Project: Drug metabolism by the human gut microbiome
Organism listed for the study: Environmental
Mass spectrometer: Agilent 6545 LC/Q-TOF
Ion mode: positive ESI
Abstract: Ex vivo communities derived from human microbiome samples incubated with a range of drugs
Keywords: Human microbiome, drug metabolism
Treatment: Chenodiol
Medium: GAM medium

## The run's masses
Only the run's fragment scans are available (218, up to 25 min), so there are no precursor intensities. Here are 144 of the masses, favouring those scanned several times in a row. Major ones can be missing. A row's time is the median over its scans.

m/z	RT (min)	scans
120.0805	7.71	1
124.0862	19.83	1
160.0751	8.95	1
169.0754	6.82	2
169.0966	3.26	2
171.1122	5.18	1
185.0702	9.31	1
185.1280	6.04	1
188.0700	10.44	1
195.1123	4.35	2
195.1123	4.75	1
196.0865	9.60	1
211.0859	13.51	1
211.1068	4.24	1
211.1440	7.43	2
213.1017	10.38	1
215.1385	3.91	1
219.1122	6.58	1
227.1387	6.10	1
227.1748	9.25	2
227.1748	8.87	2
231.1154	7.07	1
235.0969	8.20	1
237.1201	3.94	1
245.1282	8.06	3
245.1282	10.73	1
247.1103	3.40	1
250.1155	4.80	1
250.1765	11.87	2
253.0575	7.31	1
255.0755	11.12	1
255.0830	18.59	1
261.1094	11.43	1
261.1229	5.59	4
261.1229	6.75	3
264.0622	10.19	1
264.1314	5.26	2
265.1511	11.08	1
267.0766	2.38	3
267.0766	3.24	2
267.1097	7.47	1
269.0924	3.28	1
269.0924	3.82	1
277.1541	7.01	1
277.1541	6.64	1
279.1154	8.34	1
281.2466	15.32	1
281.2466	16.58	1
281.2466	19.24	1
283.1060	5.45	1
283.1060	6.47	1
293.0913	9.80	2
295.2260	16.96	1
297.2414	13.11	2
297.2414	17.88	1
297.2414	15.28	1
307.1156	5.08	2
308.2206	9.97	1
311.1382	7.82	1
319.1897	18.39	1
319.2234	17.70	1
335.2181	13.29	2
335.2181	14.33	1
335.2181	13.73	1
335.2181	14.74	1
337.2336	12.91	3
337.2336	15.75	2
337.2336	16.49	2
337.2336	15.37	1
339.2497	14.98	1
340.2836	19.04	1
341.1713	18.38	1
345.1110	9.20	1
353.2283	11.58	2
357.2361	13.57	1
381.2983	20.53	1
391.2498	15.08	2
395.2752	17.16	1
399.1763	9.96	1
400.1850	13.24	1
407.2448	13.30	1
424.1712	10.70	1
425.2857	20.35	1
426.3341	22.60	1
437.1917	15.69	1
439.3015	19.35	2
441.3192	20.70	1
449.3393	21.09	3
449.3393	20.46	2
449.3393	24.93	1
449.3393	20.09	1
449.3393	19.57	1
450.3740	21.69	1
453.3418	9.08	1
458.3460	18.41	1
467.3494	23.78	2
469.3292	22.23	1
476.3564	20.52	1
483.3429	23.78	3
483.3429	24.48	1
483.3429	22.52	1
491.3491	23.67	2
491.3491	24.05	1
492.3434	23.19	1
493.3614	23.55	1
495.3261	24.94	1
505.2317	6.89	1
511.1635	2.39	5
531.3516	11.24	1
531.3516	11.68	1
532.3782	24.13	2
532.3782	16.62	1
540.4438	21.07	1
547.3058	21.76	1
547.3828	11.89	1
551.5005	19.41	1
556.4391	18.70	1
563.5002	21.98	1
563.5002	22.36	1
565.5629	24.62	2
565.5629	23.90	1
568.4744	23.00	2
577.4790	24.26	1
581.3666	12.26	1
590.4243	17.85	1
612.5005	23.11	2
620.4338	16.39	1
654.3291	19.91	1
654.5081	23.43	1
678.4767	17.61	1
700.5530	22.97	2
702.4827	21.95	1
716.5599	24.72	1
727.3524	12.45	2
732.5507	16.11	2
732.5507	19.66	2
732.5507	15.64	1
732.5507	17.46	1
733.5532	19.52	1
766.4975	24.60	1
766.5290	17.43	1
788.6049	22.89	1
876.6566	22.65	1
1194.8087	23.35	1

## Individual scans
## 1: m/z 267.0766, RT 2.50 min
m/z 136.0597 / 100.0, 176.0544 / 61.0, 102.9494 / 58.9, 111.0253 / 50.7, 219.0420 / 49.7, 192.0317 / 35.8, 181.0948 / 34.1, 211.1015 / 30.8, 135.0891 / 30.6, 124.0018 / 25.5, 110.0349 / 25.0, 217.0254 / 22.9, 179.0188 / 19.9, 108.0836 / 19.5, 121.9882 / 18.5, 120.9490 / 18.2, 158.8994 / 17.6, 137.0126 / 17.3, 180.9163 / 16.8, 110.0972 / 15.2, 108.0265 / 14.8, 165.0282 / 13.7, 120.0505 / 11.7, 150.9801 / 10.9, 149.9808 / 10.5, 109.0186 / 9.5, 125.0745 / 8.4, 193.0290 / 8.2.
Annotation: C10H16N2NaO3S+; most likely C10H16N2O3S as [M+Na]+. No structure assigned. This ion alone may not settle the call.
Peaks: 193.0290 C8H10NaO2S+ (loss of C2H6N2O); 181.0948 C7H14N2NaO2+ (loss of C3H2OS); 137.0126 C4H6N2NaS+; 135.0891 C6H12N2Na+; 111.0253 C6H7S+; 110.0972 C7H12N+

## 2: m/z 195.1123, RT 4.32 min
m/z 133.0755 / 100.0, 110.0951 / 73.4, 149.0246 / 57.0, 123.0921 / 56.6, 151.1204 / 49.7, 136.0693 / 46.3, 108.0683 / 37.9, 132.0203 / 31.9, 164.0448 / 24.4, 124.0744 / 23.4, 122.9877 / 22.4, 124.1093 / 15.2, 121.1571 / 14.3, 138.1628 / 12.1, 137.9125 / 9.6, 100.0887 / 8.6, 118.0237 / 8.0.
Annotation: C10H15N2O2+; most likely C10H14N2O2 as [M+H]+. No structure assigned.
Peaks: 133.0755 C8H9N2+ (loss of C2H6O2); 124.0744 C7H10NO+ (loss of C3H5NO); 123.0921 C7H11N2+ (loss of C3H4O2); 110.0951 C7H12N+ (loss of C3H3NO2)
Ranked candidates for C10H14N2O2 [M+H]+: Ercanetide, C=CCC12CCCN1C(=O)CNC2=O: 0.10; Cc1cc(NC(=O)C(C)O)cc(C)n1 (in silico): 0.03; not listed: 0.87

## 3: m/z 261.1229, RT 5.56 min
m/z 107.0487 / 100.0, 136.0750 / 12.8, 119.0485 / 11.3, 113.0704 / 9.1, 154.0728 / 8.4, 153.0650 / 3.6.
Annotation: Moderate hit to cyclo(tyrosyl-prolyl), O=C1NC(Cc2ccc(O)cc2)C(=O)N2CCCC12; C14H16N2O3 as [M+H]+. The formula is firmer than the structure. Compound class: Organic acids and derivatives / Carboxylic acids and derivatives.
Peaks: 153.0650 C7H9N2O2+; 136.0750 C8H10NO+; 119.0485 C8H7O+; 113.0704 C5H9N2O+; 107.0487 C7H7O+

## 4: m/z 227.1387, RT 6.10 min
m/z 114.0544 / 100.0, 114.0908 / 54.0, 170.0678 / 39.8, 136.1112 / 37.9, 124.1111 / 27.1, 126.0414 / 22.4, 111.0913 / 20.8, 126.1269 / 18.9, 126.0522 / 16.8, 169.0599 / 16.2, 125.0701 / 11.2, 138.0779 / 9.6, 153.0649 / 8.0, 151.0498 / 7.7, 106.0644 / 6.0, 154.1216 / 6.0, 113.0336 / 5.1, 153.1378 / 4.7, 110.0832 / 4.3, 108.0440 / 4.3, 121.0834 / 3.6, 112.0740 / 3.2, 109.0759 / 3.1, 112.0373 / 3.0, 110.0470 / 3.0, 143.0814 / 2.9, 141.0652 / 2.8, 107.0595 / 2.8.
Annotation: Tentatively cyclo(L-Leu-L-4-Hyp), CC(C)CC1NC(=O)C2CC(O)CN2C1=O or a related isomer (C11H18N2O3, [M+H]+).
Peaks: 169.0599 C7H9N2O3+ (loss of C4H10); 154.1216 C9H16NO+ (loss of C2H3NO2); 153.1378 C9H17N2+ (loss of C2H2O3); 153.0649 C7H9N2O2+ (loss of C4H10O); 136.1112 C9H14N+ (loss of C2H5NO3); 126.1269 C8H16N+; 125.0701 C6H9N2O+; 124.1111 C8H14N+; 114.0908 C6H12NO+; 114.0544 C5H8NO2+; 113.0336 C4H5N2O2+; 111.0913 C6H11N2+; 108.0440 C6H6NO+; 106.0644 C7H8N+
Ranked candidates for C11H18N2O3 [M+H]+: cyclo(L-Leu-L-4-Hyp), CC(C)CC1NC(=O)C2CC(O)CN2C1=O: 0.09; CC(C)CC1NC(=O)C2C(O)CCN2C1=O: 0.05; not listed: 0.86

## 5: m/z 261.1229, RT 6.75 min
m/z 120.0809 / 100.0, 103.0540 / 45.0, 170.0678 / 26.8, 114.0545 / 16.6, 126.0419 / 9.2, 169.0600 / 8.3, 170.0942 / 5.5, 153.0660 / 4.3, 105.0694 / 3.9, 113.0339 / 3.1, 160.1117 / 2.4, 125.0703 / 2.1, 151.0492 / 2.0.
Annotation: Tentative: cyclo(Phe-4-Hyp) (C14H16N2O3, [M+H]+), O=C1NC(Cc2ccccc2)C(=O)N2CC(O)CC12, or a close isomer. (Organic acids and derivatives > Carboxylic acids and derivatives).
Peaks: 169.0600 C7H9N2O3+ (loss of C7H8); 153.0660 C7H9N2O2+; 151.0492 C7H7N2O2+; 125.0703 C6H9N2O+; 120.0809 C8H10N+; 114.0545 C5H8NO2+; 113.0339 C4H5N2O2+; 105.0694 C8H9+; 103.0540 C8H7+

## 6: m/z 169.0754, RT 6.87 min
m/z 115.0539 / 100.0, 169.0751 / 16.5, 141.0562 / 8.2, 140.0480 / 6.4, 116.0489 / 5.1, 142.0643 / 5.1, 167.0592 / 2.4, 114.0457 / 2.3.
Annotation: Neutral formula C11H8N2 ([M+H]+); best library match Norharman, SMILES c1cccc2[nH]c3cnccc3c12. No standard was run, so an isomer is possible. Belongs to Indoles and derivatives.
Peaks: 169.0751 C11H9N2+ precursor; 142.0643 C10H8N+ (loss of HCN); 140.0480 C10H6N+ (loss of CH3N); 116.0489 C8H6N+ (loss of C3H3N); 115.0539 C9H7+ (loss of C2H2N2)

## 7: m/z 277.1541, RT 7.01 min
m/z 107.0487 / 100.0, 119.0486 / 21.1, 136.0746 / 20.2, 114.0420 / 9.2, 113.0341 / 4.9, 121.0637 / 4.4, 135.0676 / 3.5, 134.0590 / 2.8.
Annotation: Level 3: C15H20N2O3 | [M+H]+ | Cyclo(Tyr-Leu) or isomer | C1(Cc2ccc(O)cc2)NC(=O)C(CC(C)C)NC1=O. Compound class: Organic acids and derivatives > Carboxylic acids and derivatives.
Peaks: 136.0746 C8H10NO+; 121.0637 C8H9O+; 119.0486 C8H7O+; 113.0341 C4H5N2O2+; 107.0487 C7H7O+

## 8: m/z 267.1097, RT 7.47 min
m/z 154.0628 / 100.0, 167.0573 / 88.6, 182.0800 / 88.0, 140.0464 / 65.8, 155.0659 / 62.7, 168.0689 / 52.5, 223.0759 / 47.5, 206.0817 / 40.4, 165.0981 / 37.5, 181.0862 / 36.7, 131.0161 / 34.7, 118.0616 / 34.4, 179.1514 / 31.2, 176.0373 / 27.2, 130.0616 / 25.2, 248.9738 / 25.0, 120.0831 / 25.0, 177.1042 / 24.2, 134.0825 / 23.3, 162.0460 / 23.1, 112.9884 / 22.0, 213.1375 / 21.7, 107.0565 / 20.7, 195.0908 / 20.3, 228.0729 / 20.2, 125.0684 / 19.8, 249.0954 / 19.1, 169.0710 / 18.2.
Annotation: Tentatively cyclo(L-Phe-D-Pro), O=C1NC(Cc2ccccc2)C(=O)N2CCCC12 or a related isomer (C14H16N2O2, [M+Na]+). This ion alone may not settle the call.
Peaks: 195.0908 C13H11N2+; 167.0573 C9H8N2Na+; 154.0628 C9H9NNa+; 140.0464 C8H7NNa+; 130.0616 C7H9NNa+; 125.0684 C4H10N2NaO+; 118.0616 C6H9NNa+; 107.0565 C4H8N2Na+

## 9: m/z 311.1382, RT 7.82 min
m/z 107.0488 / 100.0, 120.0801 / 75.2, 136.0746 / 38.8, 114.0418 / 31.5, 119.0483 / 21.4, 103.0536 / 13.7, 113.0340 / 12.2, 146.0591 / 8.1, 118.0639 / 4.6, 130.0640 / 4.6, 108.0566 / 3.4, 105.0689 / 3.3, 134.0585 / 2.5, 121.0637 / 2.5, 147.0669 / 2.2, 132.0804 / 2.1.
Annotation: Likely cyclo(L-Tyr-Phe), O=C1NC(Cc2ccc(O)cc2)C(=O)NC1Cc1ccccc1 or a close isomer (C18H18N2O3, [M+H]+). Likely class: Carboxylic acids and derivatives.
Peaks: 146.0591 C9H8NO+; 136.0746 C8H10NO+; 130.0640 C9H8N+; 120.0801 C8H10N+; 119.0483 C8H7O+; 118.0639 C8H8N+; 113.0340 C4H5N2O2+; 107.0488 C7H7O+; 103.0536 C8H7+

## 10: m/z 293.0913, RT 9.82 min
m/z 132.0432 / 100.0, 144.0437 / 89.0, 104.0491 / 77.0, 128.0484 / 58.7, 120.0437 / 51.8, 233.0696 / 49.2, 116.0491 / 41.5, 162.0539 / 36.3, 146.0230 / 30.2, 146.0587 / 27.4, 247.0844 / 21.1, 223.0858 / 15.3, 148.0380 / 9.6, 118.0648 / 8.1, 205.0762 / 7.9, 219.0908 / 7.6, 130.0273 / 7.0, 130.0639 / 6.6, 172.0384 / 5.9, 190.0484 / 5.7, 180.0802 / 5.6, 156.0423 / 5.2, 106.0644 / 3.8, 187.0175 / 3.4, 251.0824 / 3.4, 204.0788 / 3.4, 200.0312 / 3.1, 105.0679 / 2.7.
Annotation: C17H13N2O3+; most likely C17H12N2O3 as [M+H]+. No structure assigned.
Peaks: 247.0844 C16H11N2O+ (loss of CH2O2); 233.0696 C15H9N2O+ (loss of C2H4O2); 223.0858 C14H11N2O+ (loss of C3H2O2); 219.0908 C15H11N2+ (loss of C2H2O3); 205.0762 C14H9N2+ (loss of C3H4O3); 190.0484 C10H8NO3+; 180.0802 C13H10N+; 172.0384 C10H6NO2+; 162.0539 C9H8NO2+; 148.0380 C8H6NO2+; 146.0587 C9H8NO+; 144.0437 C9H6NO+; 132.0432 C8H6NO+; 130.0639 C9H8N+; 128.0484 C9H6N+; 120.0437 C7H6NO+; 118.0648 C8H8N+; 116.0491 C8H6N+; 104.0491 C7H6N+
Ranked candidates for C17H12N2O3 [M+H]+: O=C1CC2(O)c3ccccc3N3C(=O)c4ccccc4N1C32: 0.30; O=C1C2ON=C(c3ccccc3)C2C(=O)N1c1ccccc1: 0.04; not listed: 0.66

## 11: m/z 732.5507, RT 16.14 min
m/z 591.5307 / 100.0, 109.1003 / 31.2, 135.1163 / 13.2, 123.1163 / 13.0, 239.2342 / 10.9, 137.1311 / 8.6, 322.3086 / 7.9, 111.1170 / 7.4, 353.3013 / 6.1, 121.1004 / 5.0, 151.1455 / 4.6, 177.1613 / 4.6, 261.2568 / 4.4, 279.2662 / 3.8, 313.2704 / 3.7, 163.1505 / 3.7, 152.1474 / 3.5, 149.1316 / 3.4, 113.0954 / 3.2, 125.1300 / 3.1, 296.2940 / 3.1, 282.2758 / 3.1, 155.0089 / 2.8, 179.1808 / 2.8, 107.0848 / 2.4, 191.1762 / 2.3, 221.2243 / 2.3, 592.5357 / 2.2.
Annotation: PE 35:1, C40H78NO8P, [M+H]+; phosphatidylethanolamine by its class-specific fragments.
Peaks: 591.5307 C38H71O4+; 353.3013 C22H41O3+; 322.3086 C21H40NO+; 261.2568 C19H33+; 239.2342 C16H31O+; 137.1311 C10H17+; 135.1163 C10H15+; 123.1163 C9H15+; 121.1004 C9H13+; 111.1170 C8H15+; 109.1003 C8H13+

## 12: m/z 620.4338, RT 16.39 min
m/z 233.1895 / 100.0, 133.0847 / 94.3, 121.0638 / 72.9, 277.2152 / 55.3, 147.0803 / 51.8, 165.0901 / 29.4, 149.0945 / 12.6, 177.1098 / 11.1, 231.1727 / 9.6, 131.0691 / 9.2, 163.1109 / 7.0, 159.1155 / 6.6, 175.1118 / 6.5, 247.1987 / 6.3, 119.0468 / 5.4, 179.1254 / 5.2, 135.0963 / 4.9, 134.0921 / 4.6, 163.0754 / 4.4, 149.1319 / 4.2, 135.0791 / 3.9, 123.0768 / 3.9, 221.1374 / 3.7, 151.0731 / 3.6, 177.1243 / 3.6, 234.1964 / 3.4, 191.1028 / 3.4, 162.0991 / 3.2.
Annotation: Tentatively CCCCCCCCc1ccc(OCCOCCOCCOCCOCCOCCOCCOCCOCCO)cc1 or a related isomer (C32H58O10, [M+NH4]+). Likely class: Benzene and substituted derivatives.
Peaks: 277.2152 C18H29O2+; 233.1895 C16H25O+; 231.1727 C16H23O+; 175.1118 C12H15O+; 165.0901 C10H13O2+; 163.1109 C11H15O+; 163.0754 C10H11O2+; 159.1155 C12H15+; 149.1319 C11H17+; 149.0945 C10H13O+; 147.0803 C10H11O+; 133.0847 C6H13O3+; 131.0691 C6H11O3+; 121.0638 C8H9O+

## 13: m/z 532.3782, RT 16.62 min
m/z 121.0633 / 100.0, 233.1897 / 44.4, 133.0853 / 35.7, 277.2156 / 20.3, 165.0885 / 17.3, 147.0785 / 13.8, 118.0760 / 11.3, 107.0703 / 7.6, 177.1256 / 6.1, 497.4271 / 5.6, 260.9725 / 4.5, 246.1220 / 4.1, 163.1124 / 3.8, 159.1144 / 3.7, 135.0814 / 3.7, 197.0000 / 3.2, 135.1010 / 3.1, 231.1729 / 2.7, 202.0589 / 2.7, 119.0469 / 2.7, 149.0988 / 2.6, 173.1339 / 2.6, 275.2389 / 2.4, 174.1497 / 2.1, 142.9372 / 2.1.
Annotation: [M+NH4]+ of C28H50O8; best candidate, uncertain: CC(C)(C)CC(C)(C)c1ccc(OCCOCCOCCOCCOCCOCCOCCO)cc1. Likely class: Benzene and substituted derivatives.
Peaks: 277.2156 C18H29O2+; 233.1897 C16H25O+; 177.1256 C12H17O+; 147.0785 C10H11O+; 121.0633 C8H9O+; 107.0703 C4H11O3+
Ranked candidates for C28H50O8 [M+NH4]+: CC(C)(C)CC(C)(C)c1ccc(OCCOCCOCCOCCOCCOCCOCCO)cc1: 0.62; CCCCCCCCc1ccc(OCCOCCOCCOCCOCCOCCOCCO)cc1: 0.07; not listed: 0.31

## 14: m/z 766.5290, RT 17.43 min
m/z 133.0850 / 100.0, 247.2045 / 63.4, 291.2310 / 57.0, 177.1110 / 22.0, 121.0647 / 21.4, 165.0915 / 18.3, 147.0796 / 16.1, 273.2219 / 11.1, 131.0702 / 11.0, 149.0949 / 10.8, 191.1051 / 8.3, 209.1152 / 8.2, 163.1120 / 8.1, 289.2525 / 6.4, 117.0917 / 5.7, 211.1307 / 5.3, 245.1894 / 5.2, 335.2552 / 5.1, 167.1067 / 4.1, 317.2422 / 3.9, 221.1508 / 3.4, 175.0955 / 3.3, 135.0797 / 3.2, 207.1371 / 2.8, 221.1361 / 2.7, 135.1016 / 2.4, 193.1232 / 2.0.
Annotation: Tentatively CCCCCCCCCc1ccc(OCCOCCOCCOCCOCCOCCOCCOCCOCCOCCOCCOCCO)cc1 or a related isomer (C39H72O13, [M+NH4]+). Likely class: Phenol ethers.
Peaks: 335.2552 C21H35O3+; 291.2310 C19H31O2+; 289.2525 C20H33O+; 273.2219 C19H29O+; 247.2045 C17H27O+; 245.1894 C17H25O+; 211.1307 C12H19O3+; 209.1152 C12H17O3+; 191.1051 C12H15O2+; 177.1110 C8H17O4+; 167.1067 C10H15O2+; 165.0915 C10H13O2+; 163.1120 C11H15O+; 149.0949 C10H13O+; 147.0796 C10H11O+; 133.0850 C6H13O3+; 131.0702 C6H11O3+; 121.0647 C8H9O+; 117.0917 C6H13O2+
Ranked candidates for C39H72O13 [M+NH4]+: CCCCCCCCCc1ccc(OCCOCCOCCOCCOCCOCCOCCOCCOCCOCCOCCOCCO)cc1: 0.36; CCC(C)CCC(CC)c1ccc(OCCOCCOCCOCCOCCOCCOCCOCCOCCOCCOCCOCCO)cc1: 0.04; CCCCCCC(C)(C)c1ccc(OCCOCCOCCOCCOCCOCCOCCOCCOCCOCCOCCOCCO)cc1: 0.03; not listed: 0.57

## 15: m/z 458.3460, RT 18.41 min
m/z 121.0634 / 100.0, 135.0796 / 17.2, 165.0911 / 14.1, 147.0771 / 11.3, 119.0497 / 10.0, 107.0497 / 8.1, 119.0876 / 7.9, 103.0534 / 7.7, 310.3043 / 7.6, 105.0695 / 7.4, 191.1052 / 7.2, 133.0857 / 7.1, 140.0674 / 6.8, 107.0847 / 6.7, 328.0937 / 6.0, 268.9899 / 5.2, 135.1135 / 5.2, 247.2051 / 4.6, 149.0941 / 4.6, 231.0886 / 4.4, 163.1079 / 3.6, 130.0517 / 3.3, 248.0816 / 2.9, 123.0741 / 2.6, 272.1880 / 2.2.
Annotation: [M+NH4]+ of C25H44O6; best candidate, uncertain: CCCCCCCCCc1ccc(OCCOCCOCCOCCOCCO)cc1.
Peaks: 247.2051 C17H27O+; 191.1052 C12H15O2+; 165.0911 C10H13O2+; 135.0796 C9H11O+; 121.0634 C8H9O+; 119.0497 C8H7O+; 107.0847 C8H11+; 107.0497 C7H7O+; 105.0695 C8H9+; 103.0534 C8H7+
Ranked candidates for C25H44O6 [M+NH4]+: CCCCCCCCCc1ccc(OCCOCCOCCOCCOCCO)cc1: 0.62; not listed: 0.38

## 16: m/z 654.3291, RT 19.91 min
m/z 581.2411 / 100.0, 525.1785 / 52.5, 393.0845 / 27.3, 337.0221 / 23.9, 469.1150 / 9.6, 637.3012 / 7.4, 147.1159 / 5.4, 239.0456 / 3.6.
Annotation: Likely CC(C)(C)c1ccc(OP2(=O)OCC3(CO2)COP(=O)(Oc2ccc(C(C)(C)C)cc2C(C)(C)C)OC3)c(C(C)(C)C)c1 (C33H50O8P2, [M+NH4]+). Likely class: Organic phosphoric acids and derivatives.
Peaks: 637.3012 C33H51O8P2+ (loss of NH3); 581.2411 C29H43O8P2+ (loss of C4H11N); 525.1785 C25H35O8P2+; 469.1150 C21H27O8P2+; 393.0845 C15H23O8P2+; 147.1159 C11H15+
Ranked candidates for C33H50O8P2 [M+NH4]+: CC(C)(C)c1ccc(OP2(=O)OCC3(CO2)COP(=O)(Oc2ccc(C(C)(C)C)cc2C(C)(C)C)OC3)c(C(C)(C)C)c1: 0.72; not listed: 0.28

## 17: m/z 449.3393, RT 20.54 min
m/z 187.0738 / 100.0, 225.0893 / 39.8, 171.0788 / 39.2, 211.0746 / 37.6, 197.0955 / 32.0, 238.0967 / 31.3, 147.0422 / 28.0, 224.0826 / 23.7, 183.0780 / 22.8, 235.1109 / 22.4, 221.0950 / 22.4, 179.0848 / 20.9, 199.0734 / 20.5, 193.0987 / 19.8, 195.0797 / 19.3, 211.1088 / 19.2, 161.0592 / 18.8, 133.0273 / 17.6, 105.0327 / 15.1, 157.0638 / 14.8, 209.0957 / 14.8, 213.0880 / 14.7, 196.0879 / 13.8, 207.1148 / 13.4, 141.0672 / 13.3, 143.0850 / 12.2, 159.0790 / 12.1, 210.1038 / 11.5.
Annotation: C31H45O2+; most likely C31H44O2 as [M+H]+. No structure assigned. Likely class: Prenol lipids.
Peaks: 235.1109 C17H15O+; 225.0893 C15H13O2+; 221.0950 C16H13O+; 211.0746 C14H11O2+; 209.0957 C15H13O+; 207.1148 C16H15+; 199.0734 C13H11O2+; 197.0955 C14H13O+; 195.0797 C14H11O+; 193.0987 C15H13+; 187.0738 C12H11O2+; 179.0848 C14H11+; 171.0788 C12H11O+; 161.0592 C10H9O2+; 159.0790 C11H11O+; 157.0638 C11H9O+; 147.0422 C9H7O2+; 143.0850 C11H11+; 133.0273 C8H5O2+; 105.0327 C7H5O+
Ranked candidates: CC(=CCC1=C(C)C(=O)c2ccccc2C1=O)CCC=C(C)CCCC(C)CCCC(C)C as [M+H]+: 0.27; Phytonadione epoxide, (E,2S,3R)-, CC(=CCC12OC1(C)C(=O)c1ccccc1C2=O)CCCC(C)CCCC(C)CCCC(C)C as [M+H-H2O]+: 0.09; not listed: 0.64

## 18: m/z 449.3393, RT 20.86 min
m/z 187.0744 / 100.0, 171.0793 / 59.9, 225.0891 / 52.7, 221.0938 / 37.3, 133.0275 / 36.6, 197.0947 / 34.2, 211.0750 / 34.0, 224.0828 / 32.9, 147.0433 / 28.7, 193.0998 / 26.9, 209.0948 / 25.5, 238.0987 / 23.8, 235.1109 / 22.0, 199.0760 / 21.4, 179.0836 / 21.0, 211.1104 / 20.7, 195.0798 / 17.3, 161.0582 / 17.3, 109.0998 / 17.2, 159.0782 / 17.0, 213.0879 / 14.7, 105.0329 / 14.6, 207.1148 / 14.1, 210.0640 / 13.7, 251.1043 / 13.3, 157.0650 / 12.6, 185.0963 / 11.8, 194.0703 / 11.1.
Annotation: C31H45O2+; most likely C31H44O2 as [M+H]+. No structure assigned. Likely class: Prenol lipids.
Peaks: 251.1043 C17H15O2+; 235.1109 C17H15O+; 225.0891 C15H13O2+; 221.0938 C16H13O+; 211.1104 C15H15O+; 211.0750 C14H11O2+; 209.0948 C15H13O+; 207.1148 C16H15+; 199.0760 C13H11O2+; 197.0947 C14H13O+; 195.0798 C14H11O+; 193.0998 C15H13+; 187.0744 C12H11O2+; 185.0963 C13H13O+; 179.0836 C14H11+; 171.0793 C12H11O+; 161.0582 C10H9O2+; 157.0650 C11H9O+; 147.0433 C9H7O2+; 133.0275 C8H5O2+; 109.0998 C8H13+; 105.0329 C7H5O+
Ranked candidates: CC(=CCC1=C(C)C(=O)c2ccccc2C1=O)CCC=C(C)CCCC(C)CCCC(C)C as [M+H]+: 0.27; Phytonadione epoxide, (E,2S,3R)-, CC(=CCC12OC1(C)C(=O)c1ccccc1C2=O)CCCC(C)CCCC(C)CCCC(C)C as [M+H-H2O]+: 0.09; not listed: 0.64

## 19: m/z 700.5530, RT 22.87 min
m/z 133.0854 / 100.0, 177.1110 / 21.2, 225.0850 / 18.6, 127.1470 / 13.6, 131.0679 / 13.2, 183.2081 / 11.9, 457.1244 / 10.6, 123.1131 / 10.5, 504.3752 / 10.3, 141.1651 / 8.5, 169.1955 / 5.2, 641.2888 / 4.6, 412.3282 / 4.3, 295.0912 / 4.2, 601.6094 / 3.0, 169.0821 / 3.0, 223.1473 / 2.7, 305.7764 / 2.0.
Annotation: Tentatively CCCCCCCCCCCCCCCCOCCOCCOCCOCCOCCOCCOCCOCCOCCOCCO or a related isomer (C36H74O11, [M+NH4]+).
Peaks: 177.1110 C8H17O4+; 169.1955 C12H25+; 133.0854 C6H13O3+; 127.1470 C9H19+

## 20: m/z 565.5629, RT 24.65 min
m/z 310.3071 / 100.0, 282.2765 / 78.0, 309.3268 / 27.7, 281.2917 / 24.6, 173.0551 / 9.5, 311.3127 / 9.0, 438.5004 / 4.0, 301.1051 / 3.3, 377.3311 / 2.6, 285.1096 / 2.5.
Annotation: Likely N-[2-(hexadecanoylamino)ethyl]octadecanamide, CCCCCCCCCCCCCCCCCC(=O)NCCNC(=O)CCCCCCCCCCCCCCC or a close isomer (C36H72N2O2, [M+H]+).
Peaks: 438.5004 C30H64N+; 310.3071 C20H40NO+; 309.3268 C20H41N2+; 282.2765 C18H36NO+; 281.2917 C18H37N2+

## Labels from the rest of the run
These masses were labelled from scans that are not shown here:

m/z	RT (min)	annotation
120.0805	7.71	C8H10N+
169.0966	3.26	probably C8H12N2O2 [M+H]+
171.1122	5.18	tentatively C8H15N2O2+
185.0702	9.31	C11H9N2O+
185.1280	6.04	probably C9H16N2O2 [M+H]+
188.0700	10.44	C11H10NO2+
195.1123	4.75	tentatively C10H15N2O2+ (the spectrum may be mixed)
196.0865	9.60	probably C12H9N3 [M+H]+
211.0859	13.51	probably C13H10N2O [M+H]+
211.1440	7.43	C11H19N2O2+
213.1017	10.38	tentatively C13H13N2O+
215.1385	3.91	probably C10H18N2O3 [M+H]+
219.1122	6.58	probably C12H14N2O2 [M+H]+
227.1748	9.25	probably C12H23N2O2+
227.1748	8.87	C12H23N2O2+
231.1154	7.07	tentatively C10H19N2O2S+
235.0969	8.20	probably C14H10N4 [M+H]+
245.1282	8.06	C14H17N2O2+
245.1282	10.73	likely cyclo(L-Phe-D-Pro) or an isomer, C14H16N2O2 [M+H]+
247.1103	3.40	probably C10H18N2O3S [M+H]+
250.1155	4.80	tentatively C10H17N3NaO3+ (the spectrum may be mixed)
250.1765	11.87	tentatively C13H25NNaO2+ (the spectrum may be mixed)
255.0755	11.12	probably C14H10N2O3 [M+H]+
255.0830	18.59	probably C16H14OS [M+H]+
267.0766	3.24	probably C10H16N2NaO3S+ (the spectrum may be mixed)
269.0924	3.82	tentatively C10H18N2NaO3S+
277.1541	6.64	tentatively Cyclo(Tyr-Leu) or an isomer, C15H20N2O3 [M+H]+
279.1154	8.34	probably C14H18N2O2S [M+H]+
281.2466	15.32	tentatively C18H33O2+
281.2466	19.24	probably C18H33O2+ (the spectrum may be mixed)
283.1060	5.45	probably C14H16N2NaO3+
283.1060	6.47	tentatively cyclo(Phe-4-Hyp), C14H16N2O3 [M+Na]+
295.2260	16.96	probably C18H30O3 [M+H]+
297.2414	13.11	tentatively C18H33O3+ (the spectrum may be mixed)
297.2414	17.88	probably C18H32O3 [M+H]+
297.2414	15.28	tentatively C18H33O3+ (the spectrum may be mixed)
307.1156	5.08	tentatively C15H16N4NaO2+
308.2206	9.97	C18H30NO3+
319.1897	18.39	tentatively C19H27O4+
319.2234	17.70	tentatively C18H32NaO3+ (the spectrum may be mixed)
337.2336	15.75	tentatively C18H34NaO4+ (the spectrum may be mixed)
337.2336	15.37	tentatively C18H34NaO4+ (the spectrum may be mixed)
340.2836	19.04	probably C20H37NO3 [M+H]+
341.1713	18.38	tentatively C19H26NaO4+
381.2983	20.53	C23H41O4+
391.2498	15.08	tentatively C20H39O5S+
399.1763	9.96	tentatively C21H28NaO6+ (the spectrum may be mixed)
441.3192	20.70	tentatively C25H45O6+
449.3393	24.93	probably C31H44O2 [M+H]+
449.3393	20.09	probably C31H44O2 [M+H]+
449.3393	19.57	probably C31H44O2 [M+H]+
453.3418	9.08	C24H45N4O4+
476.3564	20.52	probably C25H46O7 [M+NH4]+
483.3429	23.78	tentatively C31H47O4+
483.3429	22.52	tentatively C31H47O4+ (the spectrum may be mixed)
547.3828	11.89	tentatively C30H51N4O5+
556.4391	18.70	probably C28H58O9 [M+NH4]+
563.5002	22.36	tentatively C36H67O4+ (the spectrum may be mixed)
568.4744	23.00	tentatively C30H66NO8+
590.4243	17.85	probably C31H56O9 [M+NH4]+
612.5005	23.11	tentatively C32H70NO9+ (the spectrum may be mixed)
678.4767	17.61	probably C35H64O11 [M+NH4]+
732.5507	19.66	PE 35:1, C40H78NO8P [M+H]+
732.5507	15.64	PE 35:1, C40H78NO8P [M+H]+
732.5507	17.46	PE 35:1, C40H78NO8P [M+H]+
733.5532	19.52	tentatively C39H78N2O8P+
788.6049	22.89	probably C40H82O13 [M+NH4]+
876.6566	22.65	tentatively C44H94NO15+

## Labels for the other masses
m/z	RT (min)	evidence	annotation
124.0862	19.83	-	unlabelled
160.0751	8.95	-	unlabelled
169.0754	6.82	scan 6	putatively Norharman, C11H8N2 [M+H]+
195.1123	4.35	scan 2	probably C10H14N2O2 [M+H]+
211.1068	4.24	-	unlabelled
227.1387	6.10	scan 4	tentatively cyclo(L-Leu-L-4-Hyp) or an isomer, C11H18N2O3 [M+H]+
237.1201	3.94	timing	probably [M+Na]+ of the molecule that gives 215.1385 (C10H18N2O3)
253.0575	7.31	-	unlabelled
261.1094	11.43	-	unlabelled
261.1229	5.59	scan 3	tentatively cyclo(tyrosyl-prolyl) or an isomer, C14H16N2O3 [M+H]+
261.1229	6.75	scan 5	tentatively cyclo(Phe-4-Hyp) or an isomer, C14H16N2O3 [M+H]+
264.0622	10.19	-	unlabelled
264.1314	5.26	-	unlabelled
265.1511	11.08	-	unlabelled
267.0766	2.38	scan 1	probably C10H16N2O3S [M+Na]+
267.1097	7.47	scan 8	tentatively cyclo(L-Phe-D-Pro) or an isomer, C14H16N2O2 [M+Na]+
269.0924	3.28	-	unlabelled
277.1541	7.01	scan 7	tentatively Cyclo(Tyr-Leu) or an isomer, C15H20N2O3 [M+H]+
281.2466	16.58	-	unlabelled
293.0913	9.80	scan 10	probably C17H12N2O3 [M+H]+
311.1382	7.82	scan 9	likely cyclo(L-Tyr-Phe) or an isomer, C18H18N2O3 [M+H]+
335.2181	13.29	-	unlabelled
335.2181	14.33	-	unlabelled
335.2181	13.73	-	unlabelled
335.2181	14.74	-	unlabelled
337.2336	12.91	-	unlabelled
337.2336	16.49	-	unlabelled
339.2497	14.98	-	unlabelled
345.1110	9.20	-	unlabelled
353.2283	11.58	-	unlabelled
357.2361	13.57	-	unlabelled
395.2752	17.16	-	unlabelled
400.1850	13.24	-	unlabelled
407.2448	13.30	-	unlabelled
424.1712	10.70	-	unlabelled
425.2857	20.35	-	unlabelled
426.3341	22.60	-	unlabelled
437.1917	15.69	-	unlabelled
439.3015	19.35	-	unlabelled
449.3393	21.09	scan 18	probably C31H44O2 [M+H]+
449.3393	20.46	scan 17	probably C31H44O2 [M+H]+
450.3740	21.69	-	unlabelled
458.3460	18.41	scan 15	tentatively CCCCCCCCCc1ccc(OCCOCCOCCOCCOCCO)cc1, C25H44O6 [M+NH4]+, usually a lab contaminant
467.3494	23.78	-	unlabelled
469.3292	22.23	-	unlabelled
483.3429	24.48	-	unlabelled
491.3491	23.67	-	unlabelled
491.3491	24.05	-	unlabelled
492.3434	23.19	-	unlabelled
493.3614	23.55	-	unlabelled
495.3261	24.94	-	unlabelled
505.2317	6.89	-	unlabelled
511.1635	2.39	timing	probably [2M+Na]+ of the molecule that gives 267.0766 (C10H16N2O3S)
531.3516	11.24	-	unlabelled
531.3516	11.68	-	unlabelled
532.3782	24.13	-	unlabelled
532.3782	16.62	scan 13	tentatively CC(C)(C)CC(C)(C)c1ccc(OCCOCCOCCOCCOCCOCCOCCO)cc1, C28H50O8 [M+NH4]+, usually a lab contaminant
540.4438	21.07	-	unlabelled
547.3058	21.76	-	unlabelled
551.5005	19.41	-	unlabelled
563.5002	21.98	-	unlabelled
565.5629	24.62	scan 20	likely N-[2-(hexadecanoylamino)ethyl]octadecanamide or an isomer, C36H72N2O2 [M+H]+, usually a lab contaminant
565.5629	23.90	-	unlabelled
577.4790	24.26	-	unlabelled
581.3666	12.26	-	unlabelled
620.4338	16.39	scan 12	tentatively CCCCCCCCc1ccc(OCCOCCOCCOCCOCCOCCOCCOCCOCCO)cc1 or an isomer, C32H58O10 [M+NH4]+, usually a lab contaminant
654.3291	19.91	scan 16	likely CC(C)(C)c1ccc(OP2(=O)OCC3(CO2)COP(=O)(Oc2ccc(C(C)(C)C)cc2C(C)(C)C)OC3)c(C(C)(C)C)c1, C33H50O8P2 [M+NH4]+, usually a lab contaminant
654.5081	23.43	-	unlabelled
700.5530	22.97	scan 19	tentatively CCCCCCCCCCCCCCCCOCCOCCOCCOCCOCCOCCOCCOCCOCCOCCO or an isomer, C36H74O11 [M+NH4]+, usually a lab contaminant
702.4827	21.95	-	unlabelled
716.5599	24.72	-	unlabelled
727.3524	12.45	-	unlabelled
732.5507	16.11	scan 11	PE 35:1, C40H78NO8P [M+H]+
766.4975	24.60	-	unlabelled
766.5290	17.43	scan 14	tentatively CCCCCCCCCc1ccc(OCCOCCOCCOCCOCCOCCOCCOCCOCCOCCOCCOCCO)cc1 or an isomer, C39H72O13 [M+NH4]+, usually a lab contaminant
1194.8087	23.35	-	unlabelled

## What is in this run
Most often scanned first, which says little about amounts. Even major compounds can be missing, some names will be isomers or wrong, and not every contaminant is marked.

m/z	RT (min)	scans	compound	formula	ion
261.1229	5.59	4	tentatively cyclo(tyrosyl-prolyl) or an isomer	C14H16N2O3	[M+H]+
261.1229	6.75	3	tentatively cyclo(Phe-4-Hyp) or an isomer	C14H16N2O3	[M+H]+
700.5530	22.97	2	tentatively CCCCCCCCCCCCCCCCOCCOCCOCCOCCOCCOCCOCCOCCOCCOCCO or an isomer, usually a lab contaminant	C36H74O11	[M+NH4]+
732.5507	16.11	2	PE 35:1	C40H78NO8P	[M+H]+
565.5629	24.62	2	likely N-[2-(hexadecanoylamino)ethyl]octadecanamide or an isomer, usually a lab contaminant	C36H72N2O2	[M+H]+
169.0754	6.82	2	putatively Norharman	C11H8N2	[M+H]+
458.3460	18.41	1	tentatively CCCCCCCCCc1ccc(OCCOCCOCCOCCOCCO)cc1, usually a lab contaminant	C25H44O6	[M+NH4]+
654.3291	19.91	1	likely CC(C)(C)c1ccc(OP2(=O)OCC3(CO2)COP(=O)(Oc2ccc(C(C)(C)C)cc2C(C)(C)C)OC3)c(C(C)(C)C)c1, usually a lab contaminant	C33H50O8P2	[M+NH4]+
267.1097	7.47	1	tentatively cyclo(L-Phe-D-Pro) or an isomer	C14H16N2O2	[M+Na]+
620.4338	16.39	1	tentatively CCCCCCCCc1ccc(OCCOCCOCCOCCOCCOCCOCCOCCOCCO)cc1 or an isomer, usually a lab contaminant	C32H58O10	[M+NH4]+
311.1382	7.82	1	likely cyclo(L-Tyr-Phe) or an isomer	C18H18N2O3	[M+H]+
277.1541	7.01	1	tentatively Cyclo(Tyr-Leu) or an isomer	C15H20N2O3	[M+H]+
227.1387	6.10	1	tentatively cyclo(L-Leu-L-4-Hyp) or an isomer	C11H18N2O3	[M+H]+
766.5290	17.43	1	tentatively CCCCCCCCCc1ccc(OCCOCCOCCOCCOCCOCCOCCOCCOCCOCCOCCOCCO)cc1 or an isomer, usually a lab contaminant	C39H72O13	[M+NH4]+
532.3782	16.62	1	tentatively CC(C)(C)CC(C)(C)c1ccc(OCCOCCOCCOCCOCCOCCOCCO)cc1, usually a lab contaminant	C28H50O8	[M+NH4]+